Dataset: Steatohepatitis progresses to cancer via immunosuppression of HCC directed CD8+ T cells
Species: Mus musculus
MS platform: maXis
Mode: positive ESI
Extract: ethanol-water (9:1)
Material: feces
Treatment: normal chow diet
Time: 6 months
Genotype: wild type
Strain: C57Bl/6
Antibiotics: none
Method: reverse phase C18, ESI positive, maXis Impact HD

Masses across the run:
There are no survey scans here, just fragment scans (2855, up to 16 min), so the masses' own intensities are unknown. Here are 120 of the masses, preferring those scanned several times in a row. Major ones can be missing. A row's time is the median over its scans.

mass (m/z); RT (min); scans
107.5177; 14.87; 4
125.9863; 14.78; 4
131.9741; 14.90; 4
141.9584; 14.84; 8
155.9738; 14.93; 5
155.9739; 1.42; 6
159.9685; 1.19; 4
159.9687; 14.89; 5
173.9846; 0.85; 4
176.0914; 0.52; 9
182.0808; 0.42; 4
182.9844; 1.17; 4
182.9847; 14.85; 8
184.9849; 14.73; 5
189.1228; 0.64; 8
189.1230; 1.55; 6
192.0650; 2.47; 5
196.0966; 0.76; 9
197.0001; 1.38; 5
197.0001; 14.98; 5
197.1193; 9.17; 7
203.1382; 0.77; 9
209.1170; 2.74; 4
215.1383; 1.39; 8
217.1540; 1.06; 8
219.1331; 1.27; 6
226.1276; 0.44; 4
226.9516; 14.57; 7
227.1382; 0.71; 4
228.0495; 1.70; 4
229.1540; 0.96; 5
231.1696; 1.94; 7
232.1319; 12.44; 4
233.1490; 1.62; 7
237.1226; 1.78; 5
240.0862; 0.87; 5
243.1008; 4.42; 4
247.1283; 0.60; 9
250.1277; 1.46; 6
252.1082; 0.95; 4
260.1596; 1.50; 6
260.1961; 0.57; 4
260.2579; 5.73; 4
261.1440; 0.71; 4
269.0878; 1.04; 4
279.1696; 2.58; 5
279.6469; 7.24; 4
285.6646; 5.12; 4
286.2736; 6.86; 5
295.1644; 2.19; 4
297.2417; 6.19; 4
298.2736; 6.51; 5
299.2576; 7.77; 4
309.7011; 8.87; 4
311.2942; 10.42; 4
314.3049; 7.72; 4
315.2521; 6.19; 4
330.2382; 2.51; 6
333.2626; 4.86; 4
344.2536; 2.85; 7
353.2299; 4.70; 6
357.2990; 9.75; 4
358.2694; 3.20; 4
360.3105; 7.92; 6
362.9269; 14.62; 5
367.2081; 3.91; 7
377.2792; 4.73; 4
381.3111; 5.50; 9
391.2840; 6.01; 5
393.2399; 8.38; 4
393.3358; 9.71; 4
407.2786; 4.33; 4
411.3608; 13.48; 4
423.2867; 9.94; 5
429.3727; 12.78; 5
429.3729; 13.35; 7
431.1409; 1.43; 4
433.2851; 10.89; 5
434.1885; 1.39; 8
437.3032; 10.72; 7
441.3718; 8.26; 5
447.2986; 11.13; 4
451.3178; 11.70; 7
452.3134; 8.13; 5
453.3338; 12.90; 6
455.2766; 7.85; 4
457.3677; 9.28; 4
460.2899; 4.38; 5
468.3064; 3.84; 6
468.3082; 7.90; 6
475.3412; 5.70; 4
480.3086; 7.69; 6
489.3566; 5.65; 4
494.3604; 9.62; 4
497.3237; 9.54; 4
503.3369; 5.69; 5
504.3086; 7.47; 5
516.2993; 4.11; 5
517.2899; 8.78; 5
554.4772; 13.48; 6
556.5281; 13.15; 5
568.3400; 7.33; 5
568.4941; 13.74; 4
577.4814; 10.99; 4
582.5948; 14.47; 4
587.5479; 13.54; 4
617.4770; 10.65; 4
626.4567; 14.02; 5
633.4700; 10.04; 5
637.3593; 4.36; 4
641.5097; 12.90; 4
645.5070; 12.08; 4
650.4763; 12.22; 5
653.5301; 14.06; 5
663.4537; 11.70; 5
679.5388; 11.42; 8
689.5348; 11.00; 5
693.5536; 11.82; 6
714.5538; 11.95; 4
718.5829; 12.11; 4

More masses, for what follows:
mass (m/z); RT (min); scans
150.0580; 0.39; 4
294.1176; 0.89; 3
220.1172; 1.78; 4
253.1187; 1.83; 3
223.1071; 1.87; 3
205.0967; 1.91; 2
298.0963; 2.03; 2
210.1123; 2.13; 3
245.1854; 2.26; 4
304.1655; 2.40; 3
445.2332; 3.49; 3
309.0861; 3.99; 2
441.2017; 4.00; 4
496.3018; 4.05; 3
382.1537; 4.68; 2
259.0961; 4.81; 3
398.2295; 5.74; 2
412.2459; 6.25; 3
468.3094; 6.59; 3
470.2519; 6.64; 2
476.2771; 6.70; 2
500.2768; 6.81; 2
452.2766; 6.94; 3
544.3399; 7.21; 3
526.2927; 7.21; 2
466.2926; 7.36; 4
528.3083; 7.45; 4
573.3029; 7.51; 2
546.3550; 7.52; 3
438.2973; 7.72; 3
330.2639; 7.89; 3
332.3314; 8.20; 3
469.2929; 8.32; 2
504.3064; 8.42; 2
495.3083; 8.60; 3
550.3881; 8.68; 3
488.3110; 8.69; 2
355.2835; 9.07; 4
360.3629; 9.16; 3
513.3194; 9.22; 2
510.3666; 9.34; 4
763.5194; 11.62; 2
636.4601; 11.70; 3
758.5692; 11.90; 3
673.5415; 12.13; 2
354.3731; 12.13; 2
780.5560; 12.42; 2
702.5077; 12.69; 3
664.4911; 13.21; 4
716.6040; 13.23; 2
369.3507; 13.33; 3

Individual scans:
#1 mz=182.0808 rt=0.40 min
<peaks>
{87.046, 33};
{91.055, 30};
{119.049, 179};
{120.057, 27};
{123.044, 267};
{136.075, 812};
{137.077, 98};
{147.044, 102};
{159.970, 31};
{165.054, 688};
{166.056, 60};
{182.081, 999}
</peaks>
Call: Level 2: Tyrosine | C9H11NO3 | [M+H]+ | NC(Cc1ccc(O)cc1)C(=O)O. Belongs to Carboxylic acids and derivatives.
Peak assignments: 182.081 C9H12NO3+ (precursor); 165.054 C9H9O3+ (NH3 lost); 147.044 C9H7O2+ (H2O + NH3 lost); 136.075 C8H10NO+ (CH2O2 lost); 123.044 C7H7O2+ (C2H5NO lost); 119.049 C8H7O+ (CH5NO2 lost); 91.055 C7H7+ (C2H5NO3 lost)

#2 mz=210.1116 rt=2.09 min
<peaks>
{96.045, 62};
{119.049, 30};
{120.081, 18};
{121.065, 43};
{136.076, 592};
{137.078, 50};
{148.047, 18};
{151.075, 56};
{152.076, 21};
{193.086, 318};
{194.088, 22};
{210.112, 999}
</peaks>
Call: Formula C11H15NO3, ion [M+H]+. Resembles Tyrosine ethyl ester (CCOC(=O)C(N)Cc1ccc(O)cc1) but not peak for peak; possibly an isomer. Compound class: Carboxylic acids and derivatives.
Peak assignments: 210.112 C11H16NO3+ (precursor); 193.086 C11H13O3+ (NH3 lost); 151.075 C9H11O2+ (C2H5NO lost); 136.076 C8H10NO+ (C3H6O2 lost); 121.065 C8H9O+ (C3H7NO2 lost); 119.049 C8H7O+ (C3H9NO2 lost)

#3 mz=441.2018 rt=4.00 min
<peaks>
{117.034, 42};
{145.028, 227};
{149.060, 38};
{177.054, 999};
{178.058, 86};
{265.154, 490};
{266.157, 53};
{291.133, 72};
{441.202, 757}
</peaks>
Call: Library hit: Diferuloyl putrescine; C24H28N2O6; [M+H]+; COc1cc(C=CC(=O)NCCCCNC(=O)C=Cc2ccc(O)c(OC)c2)ccc1O. Belongs to Phenols.
Peak assignments: 441.202 C24H29N2O6+ (precursor); 265.154 C14H21N2O3+; 177.054 C10H9O3+ feruloyl acylium; 149.060 C9H9O2+; 145.028 C9H5O2+; 117.034 C8H5O+

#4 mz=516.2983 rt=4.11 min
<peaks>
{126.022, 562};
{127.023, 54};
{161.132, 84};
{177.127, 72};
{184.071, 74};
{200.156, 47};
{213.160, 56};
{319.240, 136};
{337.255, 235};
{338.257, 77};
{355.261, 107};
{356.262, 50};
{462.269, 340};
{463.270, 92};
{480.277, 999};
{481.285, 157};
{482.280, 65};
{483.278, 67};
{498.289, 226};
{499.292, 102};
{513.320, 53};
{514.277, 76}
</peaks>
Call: [M+H]+ of C26H45NO7S. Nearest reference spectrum taurohyocholic acid, CC(CCC(=O)NCCS(=O)(=O)O)C1CCC2C3C(O)C(O)C4CC(O)CCC4(C)C3CCC12C; the fit is partial, so an isomer is as likely. The spectrum does not separate it from Taurocholic acid (CC(CCC(O)=NCCS(=O)(=O)O)C1CCC2C3C(O)CC4CC(O)CCC4(C)C3CC(O)C12C). Compound class: Lipids and lipid-like molecules / Steroids and steroid derivatives.
Peak assignments: 498.289 C26H44NO6S+ (H2O lost); 481.285 C26H43NO5S+•; 480.277 C26H42NO5S+ (2 H2O lost); 462.269 C26H40NO4S+ (3 H2O lost); 355.261 C24H35O2+; 337.255 C21H37OS+; 319.240 C24H31+; 126.022 C2H8NO3S+

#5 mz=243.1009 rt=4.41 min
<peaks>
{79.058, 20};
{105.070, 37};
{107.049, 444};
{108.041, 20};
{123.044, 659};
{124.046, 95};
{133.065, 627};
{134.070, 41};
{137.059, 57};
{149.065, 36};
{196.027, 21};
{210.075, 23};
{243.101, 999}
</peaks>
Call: Level 2: Equol | C15H14O3 | [M+H]+ | Oc1ccc(C2COc3cc(O)ccc3C2)cc1. (Isoflavonoids).
Peak assignments: 243.101 C15H15O3+ (precursor); 137.059 C8H9O2+; 133.065 C9H9O+; 123.044 C7H7O2+; 107.049 C7H7O+ hydroxybenzyl; 105.070 C8H9+

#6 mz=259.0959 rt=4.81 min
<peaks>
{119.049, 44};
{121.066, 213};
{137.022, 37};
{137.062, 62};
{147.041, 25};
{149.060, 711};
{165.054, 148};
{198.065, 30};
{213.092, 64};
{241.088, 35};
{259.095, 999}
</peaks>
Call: Best structure, with high confidence: O-Desmethylangolensin, CC(C(=O)c1ccc(O)cc1O)c1ccc(O)cc1 (C15H14O4, [M+H]+). (p = 0.95). Class: Stilbenes.
Ranked candidates for C15H14O4 [M+H]+: O-Desmethylangolensin, CC(C(=O)c1ccc(O)cc1O)c1ccc(O)cc1 (0.95); not listed (0.05)
Peak assignments: 259.095 C15H15O4+ (precursor); 213.092 C14H13O2+ (CH2O2 lost); 165.054 C9H9O3+ (C6H6O lost); 149.060 C9H9O2+; 137.022 C7H5O3+; 121.066 C8H9O+; 119.049 C8H7O+

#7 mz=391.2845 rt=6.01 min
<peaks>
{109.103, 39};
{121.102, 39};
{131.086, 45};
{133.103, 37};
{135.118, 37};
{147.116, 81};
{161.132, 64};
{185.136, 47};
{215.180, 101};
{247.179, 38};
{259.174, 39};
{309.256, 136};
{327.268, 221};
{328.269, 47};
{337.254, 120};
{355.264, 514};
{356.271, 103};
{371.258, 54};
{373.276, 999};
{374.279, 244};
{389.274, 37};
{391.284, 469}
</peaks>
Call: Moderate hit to 12-Ketolithocholic acid, CC(CCC(=O)O)C1CCC2C3CCC4CC(O)CCC4(C)C3CC(=O)C12C; C24H38O4 as [M+H]+. The formula is firmer than the structure. Could also be 3a,7k-chenodeoxy-cholic-acid (CC(CCC(=O)O)C1CCC2C3C(=O)CC4CC(O)CCC4(C)C3CCC12C). (Lipids and lipid-like molecules / Steroids and steroid derivatives).
Peak assignments: 391.284 C24H39O4+ (precursor); 373.276 C24H37O3+ (H2O lost); 356.271 C24H36O2+•; 355.264 C24H35O2+ (2 H2O lost); 337.254 C24H33O+ (3 H2O lost); 309.256 C23H33+

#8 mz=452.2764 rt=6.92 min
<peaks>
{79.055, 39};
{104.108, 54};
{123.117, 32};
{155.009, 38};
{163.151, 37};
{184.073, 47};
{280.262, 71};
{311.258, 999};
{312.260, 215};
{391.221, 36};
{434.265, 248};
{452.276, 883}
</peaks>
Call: LPE 16:1, C21H42NO7P, [M+H]+; lysophosphatidylethanolamine by its class-specific fragments.
Peak assignments: 452.276 C21H43NO7P+ (precursor); 434.265 C21H41NO6P+ (H2O lost); 311.258 C19H35O3+; 280.262 C18H34NO+

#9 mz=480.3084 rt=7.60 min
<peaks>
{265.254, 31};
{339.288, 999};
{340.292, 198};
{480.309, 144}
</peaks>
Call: [M+H]+ of LPE 18:1, C23H46NO7P (rule-based lipid annotation).
Peak assignments: 480.309 C23H47NO7P+ (precursor); 339.288 C21H39O3+

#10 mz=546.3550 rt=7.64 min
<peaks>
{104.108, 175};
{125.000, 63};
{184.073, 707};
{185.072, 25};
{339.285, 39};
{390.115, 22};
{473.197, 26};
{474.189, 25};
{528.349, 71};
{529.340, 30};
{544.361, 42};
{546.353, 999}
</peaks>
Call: LPC 20:3, C28H52NO7P, [M+H]+; lysophosphatidylcholine by its class-specific fragments.
Peak assignments: 546.353 C28H53NO7P+ (precursor); 184.073 C5H15NO4P+; 125.000 C2H6O4P+

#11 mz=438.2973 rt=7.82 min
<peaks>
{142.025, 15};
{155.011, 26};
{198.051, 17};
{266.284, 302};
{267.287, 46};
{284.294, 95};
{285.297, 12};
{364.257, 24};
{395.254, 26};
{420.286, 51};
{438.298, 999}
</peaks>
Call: [M+H]+ of C21H44NO6P. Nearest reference: LPE O-16:1; the fit is partial. (ether lysophosphatidylethanolamine).
Peak assignments: 438.298 C21H45NO6P+ (precursor); 420.286 C21H43NO5P+ (H2O lost); 284.294 C18H38NO+; 266.284 C18H36N+; 198.051 C5H13NO5P+; 155.011 C3H8O5P+; 142.025 C2H9NO4P+

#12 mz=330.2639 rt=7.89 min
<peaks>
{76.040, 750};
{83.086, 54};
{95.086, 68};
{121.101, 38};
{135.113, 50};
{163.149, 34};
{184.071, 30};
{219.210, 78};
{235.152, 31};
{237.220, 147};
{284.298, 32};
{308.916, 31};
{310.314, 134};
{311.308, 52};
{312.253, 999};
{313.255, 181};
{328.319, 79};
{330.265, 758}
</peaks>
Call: Likely 3-hydroxyhexadecanoyl glycine, CCCCCCCCCCCCCC(O)CC(=O)NCC(=O)O or a close isomer (C18H35NO4, [M+H]+). (p = 0.79). Class: Carboxylic acids and derivatives.
Peak assignments: 330.265 C18H36NO4+ (precursor); 312.253 C18H34NO3+ (H2O lost); 237.220 C16H29O+ (C2H7NO3 lost); 219.210 C16H27+; 95.086 C7H11+; 83.086 C6H11+; 76.040 C2H6NO2+

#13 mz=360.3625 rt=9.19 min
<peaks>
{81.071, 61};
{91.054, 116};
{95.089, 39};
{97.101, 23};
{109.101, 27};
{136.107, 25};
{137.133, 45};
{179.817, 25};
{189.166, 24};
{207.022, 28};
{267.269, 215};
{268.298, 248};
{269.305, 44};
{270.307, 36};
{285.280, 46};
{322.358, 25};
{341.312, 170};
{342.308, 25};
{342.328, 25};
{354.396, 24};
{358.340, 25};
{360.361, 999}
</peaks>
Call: [M]+ of C25H46N; a weak lead is Cetalkonium, CCCCCCCCCCCCCCCC[N+](C)(C)Cc1ccccc1 or something close to it.

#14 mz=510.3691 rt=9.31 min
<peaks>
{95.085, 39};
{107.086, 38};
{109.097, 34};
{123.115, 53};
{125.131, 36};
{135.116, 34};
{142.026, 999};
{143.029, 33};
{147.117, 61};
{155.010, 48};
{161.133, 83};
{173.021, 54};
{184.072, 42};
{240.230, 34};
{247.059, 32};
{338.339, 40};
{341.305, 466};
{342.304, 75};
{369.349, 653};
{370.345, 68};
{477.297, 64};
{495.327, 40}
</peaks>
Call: Likely CC(C)CCCC(C)C1CCC2C3CC=C4CC(OP(=O)(O)OCCN)CCC4(C)C3CCC12C or a close isomer (C29H52NO4P, [M+H]+). (p = 0.71). Class: Steroids and steroid derivatives.
Ranked candidates for C29H52NO4P [M+H]+: CC(C)CCCC(C)C1CCC2C3CC=C4CC(OP(=O)(O)OCCN)CCC4(C)C3CCC12C (0.33); not listed (0.67)
Peak assignments: 370.345 C26H44N+; 369.349 C27H45+; 184.072 C5H15NO4P+; 161.133 C12H17+; 147.117 C11H15+; 142.026 C2H9NO4P+

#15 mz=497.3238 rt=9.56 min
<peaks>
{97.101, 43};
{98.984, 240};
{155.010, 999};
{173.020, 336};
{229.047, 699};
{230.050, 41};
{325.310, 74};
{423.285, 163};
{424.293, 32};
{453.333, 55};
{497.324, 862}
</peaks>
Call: [M+H]+ of LPG O-18:1, C24H49O8P. (p = 0.91).
Peak assignments: 497.324 C24H50O8P+ (precursor); 453.333 C23H50O6P+ (CO2 lost); 423.285 C21H44O6P+ (C3H6O2 lost); 325.310 C21H41O2+; 229.047 C6H14O7P+; 173.020 C3H10O6P+; 155.010 C3H8O5P+; 98.984 H4O4P+; 97.101 C7H13+

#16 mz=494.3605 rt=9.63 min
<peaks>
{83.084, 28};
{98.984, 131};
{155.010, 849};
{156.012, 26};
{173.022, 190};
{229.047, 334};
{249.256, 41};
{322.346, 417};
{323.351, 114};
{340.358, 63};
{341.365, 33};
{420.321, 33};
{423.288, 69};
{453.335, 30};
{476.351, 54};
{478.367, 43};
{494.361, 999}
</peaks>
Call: A weak lead: LPE O-20:1, C25H52NO6P, [M+H]+. (p = 0.56).
Peak assignments: 494.361 C25H53NO6P+ (precursor); 476.351 C25H51NO5P+ (H2O lost); 423.288 C21H44O6P+ (C4H9N lost); 340.358 C22H46NO+; 322.346 C22H44N+; 155.010 C3H8O5P+; 98.984 H4O4P+

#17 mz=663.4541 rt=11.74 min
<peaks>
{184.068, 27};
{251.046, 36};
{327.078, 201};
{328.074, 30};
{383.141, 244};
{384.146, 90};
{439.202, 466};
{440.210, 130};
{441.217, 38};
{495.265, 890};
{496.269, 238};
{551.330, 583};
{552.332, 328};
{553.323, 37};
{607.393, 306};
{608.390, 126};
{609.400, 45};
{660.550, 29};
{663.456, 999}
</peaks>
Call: C42H63O4P, seen as [M+H]+. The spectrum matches Tris(2,4-di-tert-butylphenyl)phosphate, c1cc(C(C)(C)C)cc(C(C)(C)C)c1OP(=O)(Oc1ccc(C(C)(C)C)cc1C(C)(C)C)Oc1ccc(C(C)(C)C)cc1C(C)(C)C (MSI level 2). Compound class: Organic phosphoric acids and derivatives.
Peak assignments: 663.456 C42H64O4P+ (precursor); 607.393 C38H56O4P+ (C4H8 lost); 551.330 C34H48O4P+; 495.265 C30H40O4P+; 440.210 C26H33O4P+•; 439.202 C26H32O4P+; 383.141 C22H24O4P+; 327.078 C18H16O4P+

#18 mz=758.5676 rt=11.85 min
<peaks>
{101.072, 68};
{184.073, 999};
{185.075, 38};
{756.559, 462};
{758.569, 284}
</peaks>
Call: [M+H]+ of PC 34:2, C42H80NO8P (rule-based lipid annotation).
Peak assignments: 758.569 C42H81NO8P+ (precursor); 184.073 C5H15NO4P+

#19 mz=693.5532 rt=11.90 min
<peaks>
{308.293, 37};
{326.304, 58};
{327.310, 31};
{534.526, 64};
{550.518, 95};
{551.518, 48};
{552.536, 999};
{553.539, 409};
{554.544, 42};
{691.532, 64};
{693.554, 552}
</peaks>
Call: [M+H]+ of PE-Cer 35:0;O3, C37H77N2O7P. (p = 0.91).
Peak assignments: 693.554 C37H78N2O7P+ (precursor); 552.536 C35H70NO3+; 550.518 C35H68NO3+; 534.526 C35H68NO2+; 326.304 C20H40NO2+

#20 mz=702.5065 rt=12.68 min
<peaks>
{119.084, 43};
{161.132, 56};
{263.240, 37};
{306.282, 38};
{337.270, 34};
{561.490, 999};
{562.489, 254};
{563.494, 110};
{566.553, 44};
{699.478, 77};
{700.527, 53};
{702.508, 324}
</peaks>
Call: PE 33:2, C38H72NO8P, [M+H]+; phosphatidylethanolamine by its class-specific fragments.
Peak assignments: 702.508 C38H73NO8P+ (precursor); 566.553 C36H72NO3+; 561.490 C36H65O4+; 161.132 C12H17+

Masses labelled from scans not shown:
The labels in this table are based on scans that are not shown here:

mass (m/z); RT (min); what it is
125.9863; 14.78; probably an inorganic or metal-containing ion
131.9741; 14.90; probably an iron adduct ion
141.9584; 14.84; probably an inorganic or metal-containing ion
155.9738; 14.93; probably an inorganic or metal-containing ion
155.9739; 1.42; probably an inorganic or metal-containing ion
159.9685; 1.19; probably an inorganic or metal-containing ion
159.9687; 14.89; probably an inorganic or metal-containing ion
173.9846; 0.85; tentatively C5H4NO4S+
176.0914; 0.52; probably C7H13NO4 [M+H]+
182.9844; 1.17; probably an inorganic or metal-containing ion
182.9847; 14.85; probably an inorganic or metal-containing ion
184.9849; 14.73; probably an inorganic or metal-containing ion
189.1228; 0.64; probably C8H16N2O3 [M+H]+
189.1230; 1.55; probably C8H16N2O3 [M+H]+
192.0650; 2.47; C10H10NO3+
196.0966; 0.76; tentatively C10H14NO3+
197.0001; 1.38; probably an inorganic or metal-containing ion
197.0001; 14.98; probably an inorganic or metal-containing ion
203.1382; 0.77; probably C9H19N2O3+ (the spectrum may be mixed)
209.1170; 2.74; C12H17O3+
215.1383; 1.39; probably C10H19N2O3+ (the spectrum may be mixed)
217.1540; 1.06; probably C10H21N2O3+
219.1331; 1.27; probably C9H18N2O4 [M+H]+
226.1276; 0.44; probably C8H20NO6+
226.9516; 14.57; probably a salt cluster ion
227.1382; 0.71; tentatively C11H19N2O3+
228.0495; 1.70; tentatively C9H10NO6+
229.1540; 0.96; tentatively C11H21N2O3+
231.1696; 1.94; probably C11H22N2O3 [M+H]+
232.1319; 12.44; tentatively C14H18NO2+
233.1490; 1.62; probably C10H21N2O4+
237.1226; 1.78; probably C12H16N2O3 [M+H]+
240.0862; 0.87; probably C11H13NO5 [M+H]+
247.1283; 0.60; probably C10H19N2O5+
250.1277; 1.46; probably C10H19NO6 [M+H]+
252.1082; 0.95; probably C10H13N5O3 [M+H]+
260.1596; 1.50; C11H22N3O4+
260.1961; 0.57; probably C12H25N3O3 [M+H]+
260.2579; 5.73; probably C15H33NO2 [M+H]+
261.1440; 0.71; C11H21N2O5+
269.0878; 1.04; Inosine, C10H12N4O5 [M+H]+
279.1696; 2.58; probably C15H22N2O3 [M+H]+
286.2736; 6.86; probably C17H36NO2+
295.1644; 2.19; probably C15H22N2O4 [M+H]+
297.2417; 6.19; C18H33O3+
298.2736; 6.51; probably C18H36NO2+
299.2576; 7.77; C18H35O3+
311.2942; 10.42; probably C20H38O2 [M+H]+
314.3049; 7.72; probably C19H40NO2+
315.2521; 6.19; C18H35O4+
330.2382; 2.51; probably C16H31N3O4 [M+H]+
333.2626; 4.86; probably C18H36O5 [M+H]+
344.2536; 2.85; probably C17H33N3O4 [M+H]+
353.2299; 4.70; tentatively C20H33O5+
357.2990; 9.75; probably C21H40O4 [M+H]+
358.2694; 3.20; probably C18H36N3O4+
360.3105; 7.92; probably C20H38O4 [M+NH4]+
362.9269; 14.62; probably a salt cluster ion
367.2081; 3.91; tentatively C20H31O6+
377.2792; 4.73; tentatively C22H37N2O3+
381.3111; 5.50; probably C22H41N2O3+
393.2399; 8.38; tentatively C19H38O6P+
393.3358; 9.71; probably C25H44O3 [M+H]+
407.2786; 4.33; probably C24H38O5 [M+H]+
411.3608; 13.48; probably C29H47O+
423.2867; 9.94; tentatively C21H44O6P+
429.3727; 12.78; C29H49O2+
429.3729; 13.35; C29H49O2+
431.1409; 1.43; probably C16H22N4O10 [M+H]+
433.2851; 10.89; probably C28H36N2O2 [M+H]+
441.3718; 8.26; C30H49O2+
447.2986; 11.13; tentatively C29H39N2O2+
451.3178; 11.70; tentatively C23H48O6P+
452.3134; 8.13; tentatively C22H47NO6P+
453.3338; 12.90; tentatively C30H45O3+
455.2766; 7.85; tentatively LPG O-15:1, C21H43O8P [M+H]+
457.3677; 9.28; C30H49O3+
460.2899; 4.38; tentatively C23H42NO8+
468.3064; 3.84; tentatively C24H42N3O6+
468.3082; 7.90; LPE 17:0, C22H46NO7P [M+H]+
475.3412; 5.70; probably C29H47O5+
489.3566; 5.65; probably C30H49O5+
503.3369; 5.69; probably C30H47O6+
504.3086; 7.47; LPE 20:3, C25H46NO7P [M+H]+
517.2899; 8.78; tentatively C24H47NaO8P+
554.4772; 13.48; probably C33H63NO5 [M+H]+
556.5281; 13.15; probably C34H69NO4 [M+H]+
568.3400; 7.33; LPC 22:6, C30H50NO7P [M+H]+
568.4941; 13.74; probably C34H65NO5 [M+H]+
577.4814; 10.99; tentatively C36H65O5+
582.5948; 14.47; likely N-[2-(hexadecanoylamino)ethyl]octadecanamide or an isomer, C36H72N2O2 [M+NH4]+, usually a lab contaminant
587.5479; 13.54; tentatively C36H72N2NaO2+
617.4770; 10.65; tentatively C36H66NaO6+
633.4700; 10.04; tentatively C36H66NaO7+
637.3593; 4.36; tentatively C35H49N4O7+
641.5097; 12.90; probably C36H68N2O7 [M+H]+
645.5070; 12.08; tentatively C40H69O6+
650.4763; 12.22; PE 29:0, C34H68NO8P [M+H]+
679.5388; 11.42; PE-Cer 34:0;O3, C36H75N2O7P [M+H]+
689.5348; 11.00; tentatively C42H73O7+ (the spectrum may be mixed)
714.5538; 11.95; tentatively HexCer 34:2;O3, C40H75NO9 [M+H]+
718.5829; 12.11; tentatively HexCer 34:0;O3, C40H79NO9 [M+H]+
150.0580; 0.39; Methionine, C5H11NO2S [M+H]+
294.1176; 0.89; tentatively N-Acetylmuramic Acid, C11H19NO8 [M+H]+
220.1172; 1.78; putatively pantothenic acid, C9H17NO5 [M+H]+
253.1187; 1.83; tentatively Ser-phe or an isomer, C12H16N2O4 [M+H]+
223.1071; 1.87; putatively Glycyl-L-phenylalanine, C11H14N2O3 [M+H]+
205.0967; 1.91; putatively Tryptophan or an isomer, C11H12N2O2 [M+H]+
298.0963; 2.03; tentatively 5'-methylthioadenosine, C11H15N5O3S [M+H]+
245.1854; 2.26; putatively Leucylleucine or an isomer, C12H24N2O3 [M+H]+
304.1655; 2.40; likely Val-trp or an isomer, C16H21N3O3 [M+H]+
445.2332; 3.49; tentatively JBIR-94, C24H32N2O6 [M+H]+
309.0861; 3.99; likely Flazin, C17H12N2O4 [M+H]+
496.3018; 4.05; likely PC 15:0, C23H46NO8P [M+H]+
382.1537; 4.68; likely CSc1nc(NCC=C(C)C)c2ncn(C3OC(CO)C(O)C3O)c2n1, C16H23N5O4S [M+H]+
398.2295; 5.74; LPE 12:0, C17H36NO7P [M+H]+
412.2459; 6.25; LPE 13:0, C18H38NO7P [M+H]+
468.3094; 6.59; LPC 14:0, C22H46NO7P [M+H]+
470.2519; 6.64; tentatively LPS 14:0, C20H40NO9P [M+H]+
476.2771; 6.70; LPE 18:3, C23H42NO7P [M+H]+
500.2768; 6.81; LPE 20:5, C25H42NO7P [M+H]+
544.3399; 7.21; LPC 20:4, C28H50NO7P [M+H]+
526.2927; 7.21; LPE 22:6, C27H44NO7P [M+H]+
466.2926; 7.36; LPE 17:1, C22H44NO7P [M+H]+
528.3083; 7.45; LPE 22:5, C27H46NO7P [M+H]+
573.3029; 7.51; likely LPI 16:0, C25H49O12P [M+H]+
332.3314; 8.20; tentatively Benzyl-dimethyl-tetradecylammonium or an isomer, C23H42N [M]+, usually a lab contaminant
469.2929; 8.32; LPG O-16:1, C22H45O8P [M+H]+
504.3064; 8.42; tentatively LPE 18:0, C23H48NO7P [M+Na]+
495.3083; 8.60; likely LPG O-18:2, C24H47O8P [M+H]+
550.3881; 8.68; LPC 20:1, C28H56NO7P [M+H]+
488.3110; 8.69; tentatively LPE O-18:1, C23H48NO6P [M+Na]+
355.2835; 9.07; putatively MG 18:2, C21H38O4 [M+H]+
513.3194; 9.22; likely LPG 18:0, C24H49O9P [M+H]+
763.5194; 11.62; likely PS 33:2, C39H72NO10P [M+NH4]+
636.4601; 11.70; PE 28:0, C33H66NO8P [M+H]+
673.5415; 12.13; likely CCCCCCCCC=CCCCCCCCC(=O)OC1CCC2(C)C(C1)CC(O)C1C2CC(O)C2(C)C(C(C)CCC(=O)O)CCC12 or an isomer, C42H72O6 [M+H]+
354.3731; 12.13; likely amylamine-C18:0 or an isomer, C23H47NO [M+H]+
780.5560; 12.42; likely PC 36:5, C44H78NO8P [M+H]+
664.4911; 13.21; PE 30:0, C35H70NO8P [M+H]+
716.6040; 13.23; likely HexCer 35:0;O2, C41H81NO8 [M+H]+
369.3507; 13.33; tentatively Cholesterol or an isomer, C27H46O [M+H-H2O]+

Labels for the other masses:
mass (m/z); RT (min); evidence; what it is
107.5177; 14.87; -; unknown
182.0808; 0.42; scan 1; putatively Tyrosine, C9H11NO3 [M+H]+
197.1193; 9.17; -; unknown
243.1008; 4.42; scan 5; putatively Equol, C15H14O3 [M+H]+
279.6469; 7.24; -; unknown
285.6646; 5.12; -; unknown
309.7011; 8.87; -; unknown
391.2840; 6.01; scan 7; tentatively 12-Ketolithocholic acid or an isomer, C24H38O4 [M+H]+
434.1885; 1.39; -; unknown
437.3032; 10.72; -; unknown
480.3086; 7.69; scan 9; LPE 18:1, C23H46NO7P [M+H]+
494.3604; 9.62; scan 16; tentatively LPE O-20:1, C25H52NO6P [M+H]+
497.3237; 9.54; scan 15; LPG O-18:1, C24H49O8P [M+H]+
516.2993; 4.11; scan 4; tentatively taurohyocholic acid or an isomer, C26H45NO7S [M+H]+
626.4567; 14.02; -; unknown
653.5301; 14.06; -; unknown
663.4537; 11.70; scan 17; putatively Tris(2,4-di-tert-butylphenyl)phosphate, C42H63O4P [M+H]+, usually a lab contaminant
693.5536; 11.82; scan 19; PE-Cer 35:0;O3, C37H77N2O7P [M+H]+
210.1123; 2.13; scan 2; tentatively Tyrosine ethyl ester or an isomer, C11H15NO3 [M+H]+
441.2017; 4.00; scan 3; putatively Diferuloyl putrescine, C24H28N2O6 [M+H]+
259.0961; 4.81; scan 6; O-Desmethylangolensin, C15H14O4 [M+H]+
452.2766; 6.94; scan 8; LPE 16:1, C21H42NO7P [M+H]+
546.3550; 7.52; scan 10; LPC 20:3, C28H52NO7P [M+H]+
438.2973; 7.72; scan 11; tentatively LPE O-16:1 or an isomer, C21H44NO6P [M+H]+
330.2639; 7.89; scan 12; likely 3-hydroxyhexadecanoyl glycine or an isomer, C18H35NO4 [M+H]+
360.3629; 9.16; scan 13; tentatively Cetalkonium or an isomer, C25H46N [M]+, usually a lab contaminant
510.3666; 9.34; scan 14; likely CC(C)CCCC(C)C1CCC2C3CC=C4CC(OP(=O)(O)OCCN)CCC4(C)C3CCC12C or an isomer, C29H52NO4P [M+H]+
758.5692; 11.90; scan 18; PC 34:2, C42H80NO8P [M+H]+
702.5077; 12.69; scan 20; PE 33:2, C38H72NO8P [M+H]+

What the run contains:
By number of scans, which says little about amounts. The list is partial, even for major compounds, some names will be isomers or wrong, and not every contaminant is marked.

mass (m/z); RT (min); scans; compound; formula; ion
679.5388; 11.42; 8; PE-Cer 34:0;O3; C36H75N2O7P; [M+H]+
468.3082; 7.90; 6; LPE 17:0; C22H46NO7P; [M+H]+
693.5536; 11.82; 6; PE-Cer 35:0;O3; C37H77N2O7P; [M+H]+
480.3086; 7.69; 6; LPE 18:1; C23H46NO7P; [M+H]+
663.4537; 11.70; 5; putatively Tris(2,4-di-tert-butylphenyl)phosphate, usually a lab contaminant; C42H63O4P; [M+H]+
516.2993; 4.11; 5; tentatively taurohyocholic acid or an isomer; C26H45NO7S; [M+H]+
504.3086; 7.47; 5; LPE 20:3; C25H46NO7P; [M+H]+
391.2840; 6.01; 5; tentatively 12-Ketolithocholic acid or an isomer; C24H38O4; [M+H]+
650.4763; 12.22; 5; PE 29:0; C34H68NO8P; [M+H]+
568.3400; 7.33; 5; LPC 22:6; C30H50NO7P; [M+H]+
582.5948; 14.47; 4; likely N-[2-(hexadecanoylamino)ethyl]octadecanamide or an isomer, usually a lab contaminant; C36H72N2O2; [M+NH4]+
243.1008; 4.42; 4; putatively Equol; C15H14O3; [M+H]+
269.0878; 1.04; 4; Inosine; C10H12N4O5; [M+H]+
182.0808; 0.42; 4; putatively Tyrosine; C9H11NO3; [M+H]+
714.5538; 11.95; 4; tentatively HexCer 34:2;O3; C40H75NO9; [M+H]+
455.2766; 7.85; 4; tentatively LPG O-15:1; C21H43O8P; [M+H]+
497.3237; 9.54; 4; LPG O-18:1; C24H49O8P; [M+H]+
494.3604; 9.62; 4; tentatively LPE O-20:1; C25H52NO6P; [M+H]+
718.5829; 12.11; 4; tentatively HexCer 34:0;O3; C40H79NO9; [M+H]+
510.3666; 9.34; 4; likely CC(C)CCCC(C)C1CCC2C3CC=C4CC(OP(=O)(O)OCCN)CCC4(C)C3CCC12C or an isomer; C29H52NO4P; [M+H]+
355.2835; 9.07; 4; putatively MG 18:2; C21H38O4; [M+H]+
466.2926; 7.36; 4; LPE 17:1; C22H44NO7P; [M+H]+
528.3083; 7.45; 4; LPE 22:5; C27H46NO7P; [M+H]+
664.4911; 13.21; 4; PE 30:0; C35H70NO8P; [M+H]+
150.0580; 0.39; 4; Methionine; C5H11NO2S; [M+H]+
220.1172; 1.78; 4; putatively pantothenic acid; C9H17NO5; [M+H]+
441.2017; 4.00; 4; putatively Diferuloyl putrescine; C24H28N2O6; [M+H]+
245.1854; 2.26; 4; putatively Leucylleucine or an isomer; C12H24N2O3; [M+H]+
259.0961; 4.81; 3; O-Desmethylangolensin; C15H14O4; [M+H]+
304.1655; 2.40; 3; likely Val-trp or an isomer; C16H21N3O3; [M+H]+
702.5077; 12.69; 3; PE 33:2; C38H72NO8P; [M+H]+
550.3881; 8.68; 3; LPC 20:1; C28H56NO7P; [M+H]+
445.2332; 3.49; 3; tentatively JBIR-94; C24H32N2O6; [M+H]+
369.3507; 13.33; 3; tentatively Cholesterol or an isomer; C27H46O; [M+H-H2O]+
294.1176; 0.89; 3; tentatively N-Acetylmuramic Acid; C11H19NO8; [M+H]+
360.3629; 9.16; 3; tentatively Cetalkonium or an isomer, usually a lab contaminant; C25H46N; [M]+
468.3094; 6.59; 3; LPC 14:0; C22H46NO7P; [M+H]+
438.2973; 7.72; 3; tentatively LPE O-16:1 or an isomer; C21H44NO6P; [M+H]+
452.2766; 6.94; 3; LPE 16:1; C21H42NO7P; [M+H]+
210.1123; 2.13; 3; tentatively Tyrosine ethyl ester or an isomer; C11H15NO3; [M+H]+
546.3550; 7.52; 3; LPC 20:3; C28H52NO7P; [M+H]+
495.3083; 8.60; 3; likely LPG O-18:2; C24H47O8P; [M+H]+
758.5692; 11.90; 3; PC 34:2; C42H80NO8P; [M+H]+
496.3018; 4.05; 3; likely PC 15:0; C23H46NO8P; [M+H]+
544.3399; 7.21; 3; LPC 20:4; C28H50NO7P; [M+H]+
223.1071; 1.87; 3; putatively Glycyl-L-phenylalanine; C11H14N2O3; [M+H]+
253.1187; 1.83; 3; tentatively Ser-phe or an isomer; C12H16N2O4; [M+H]+
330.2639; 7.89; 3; likely 3-hydroxyhexadecanoyl glycine or an isomer; C18H35NO4; [M+H]+
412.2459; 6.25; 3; LPE 13:0; C18H38NO7P; [M+H]+
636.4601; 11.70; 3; PE 28:0; C33H66NO8P; [M+H]+
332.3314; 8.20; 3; tentatively Benzyl-dimethyl-tetradecylammonium or an isomer, usually a lab contaminant; C23H42N; [M]+
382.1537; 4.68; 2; likely CSc1nc(NCC=C(C)C)c2ncn(C3OC(CO)C(O)C3O)c2n1; C16H23N5O4S; [M+H]+
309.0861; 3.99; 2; likely Flazin; C17H12N2O4; [M+H]+
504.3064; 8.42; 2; tentatively LPE 18:0; C23H48NO7P; [M+Na]+
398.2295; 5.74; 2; LPE 12:0; C17H36NO7P; [M+H]+
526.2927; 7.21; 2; LPE 22:6; C27H44NO7P; [M+H]+
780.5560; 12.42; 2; likely PC 36:5; C44H78NO8P; [M+H]+
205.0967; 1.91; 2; putatively Tryptophan or an isomer; C11H12N2O2; [M+H]+
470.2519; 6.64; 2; tentatively LPS 14:0; C20H40NO9P; [M+H]+
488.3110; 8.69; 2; tentatively LPE O-18:1; C23H48NO6P; [M+Na]+
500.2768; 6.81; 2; LPE 20:5; C25H42NO7P; [M+H]+
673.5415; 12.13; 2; likely CCCCCCCCC=CCCCCCCCC(=O)OC1CCC2(C)C(C1)CC(O)C1C2CC(O)C2(C)C(C(C)CCC(=O)O)CCC12 or an isomer; C42H72O6; [M+H]+
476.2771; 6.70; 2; LPE 18:3; C23H42NO7P; [M+H]+
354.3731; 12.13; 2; likely amylamine-C18:0 or an isomer; C23H47NO; [M+H]+
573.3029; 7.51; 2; likely LPI 16:0; C25H49O12P; [M+H]+
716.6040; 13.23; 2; likely HexCer 35:0;O2; C41H81NO8; [M+H]+
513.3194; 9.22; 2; likely LPG 18:0; C24H49O9P; [M+H]+
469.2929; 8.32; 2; LPG O-16:1; C22H45O8P; [M+H]+
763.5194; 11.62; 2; likely PS 33:2; C39H72NO10P; [M+NH4]+
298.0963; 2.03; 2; tentatively 5'-methylthioadenosine; C11H15N5O3S; [M+H]+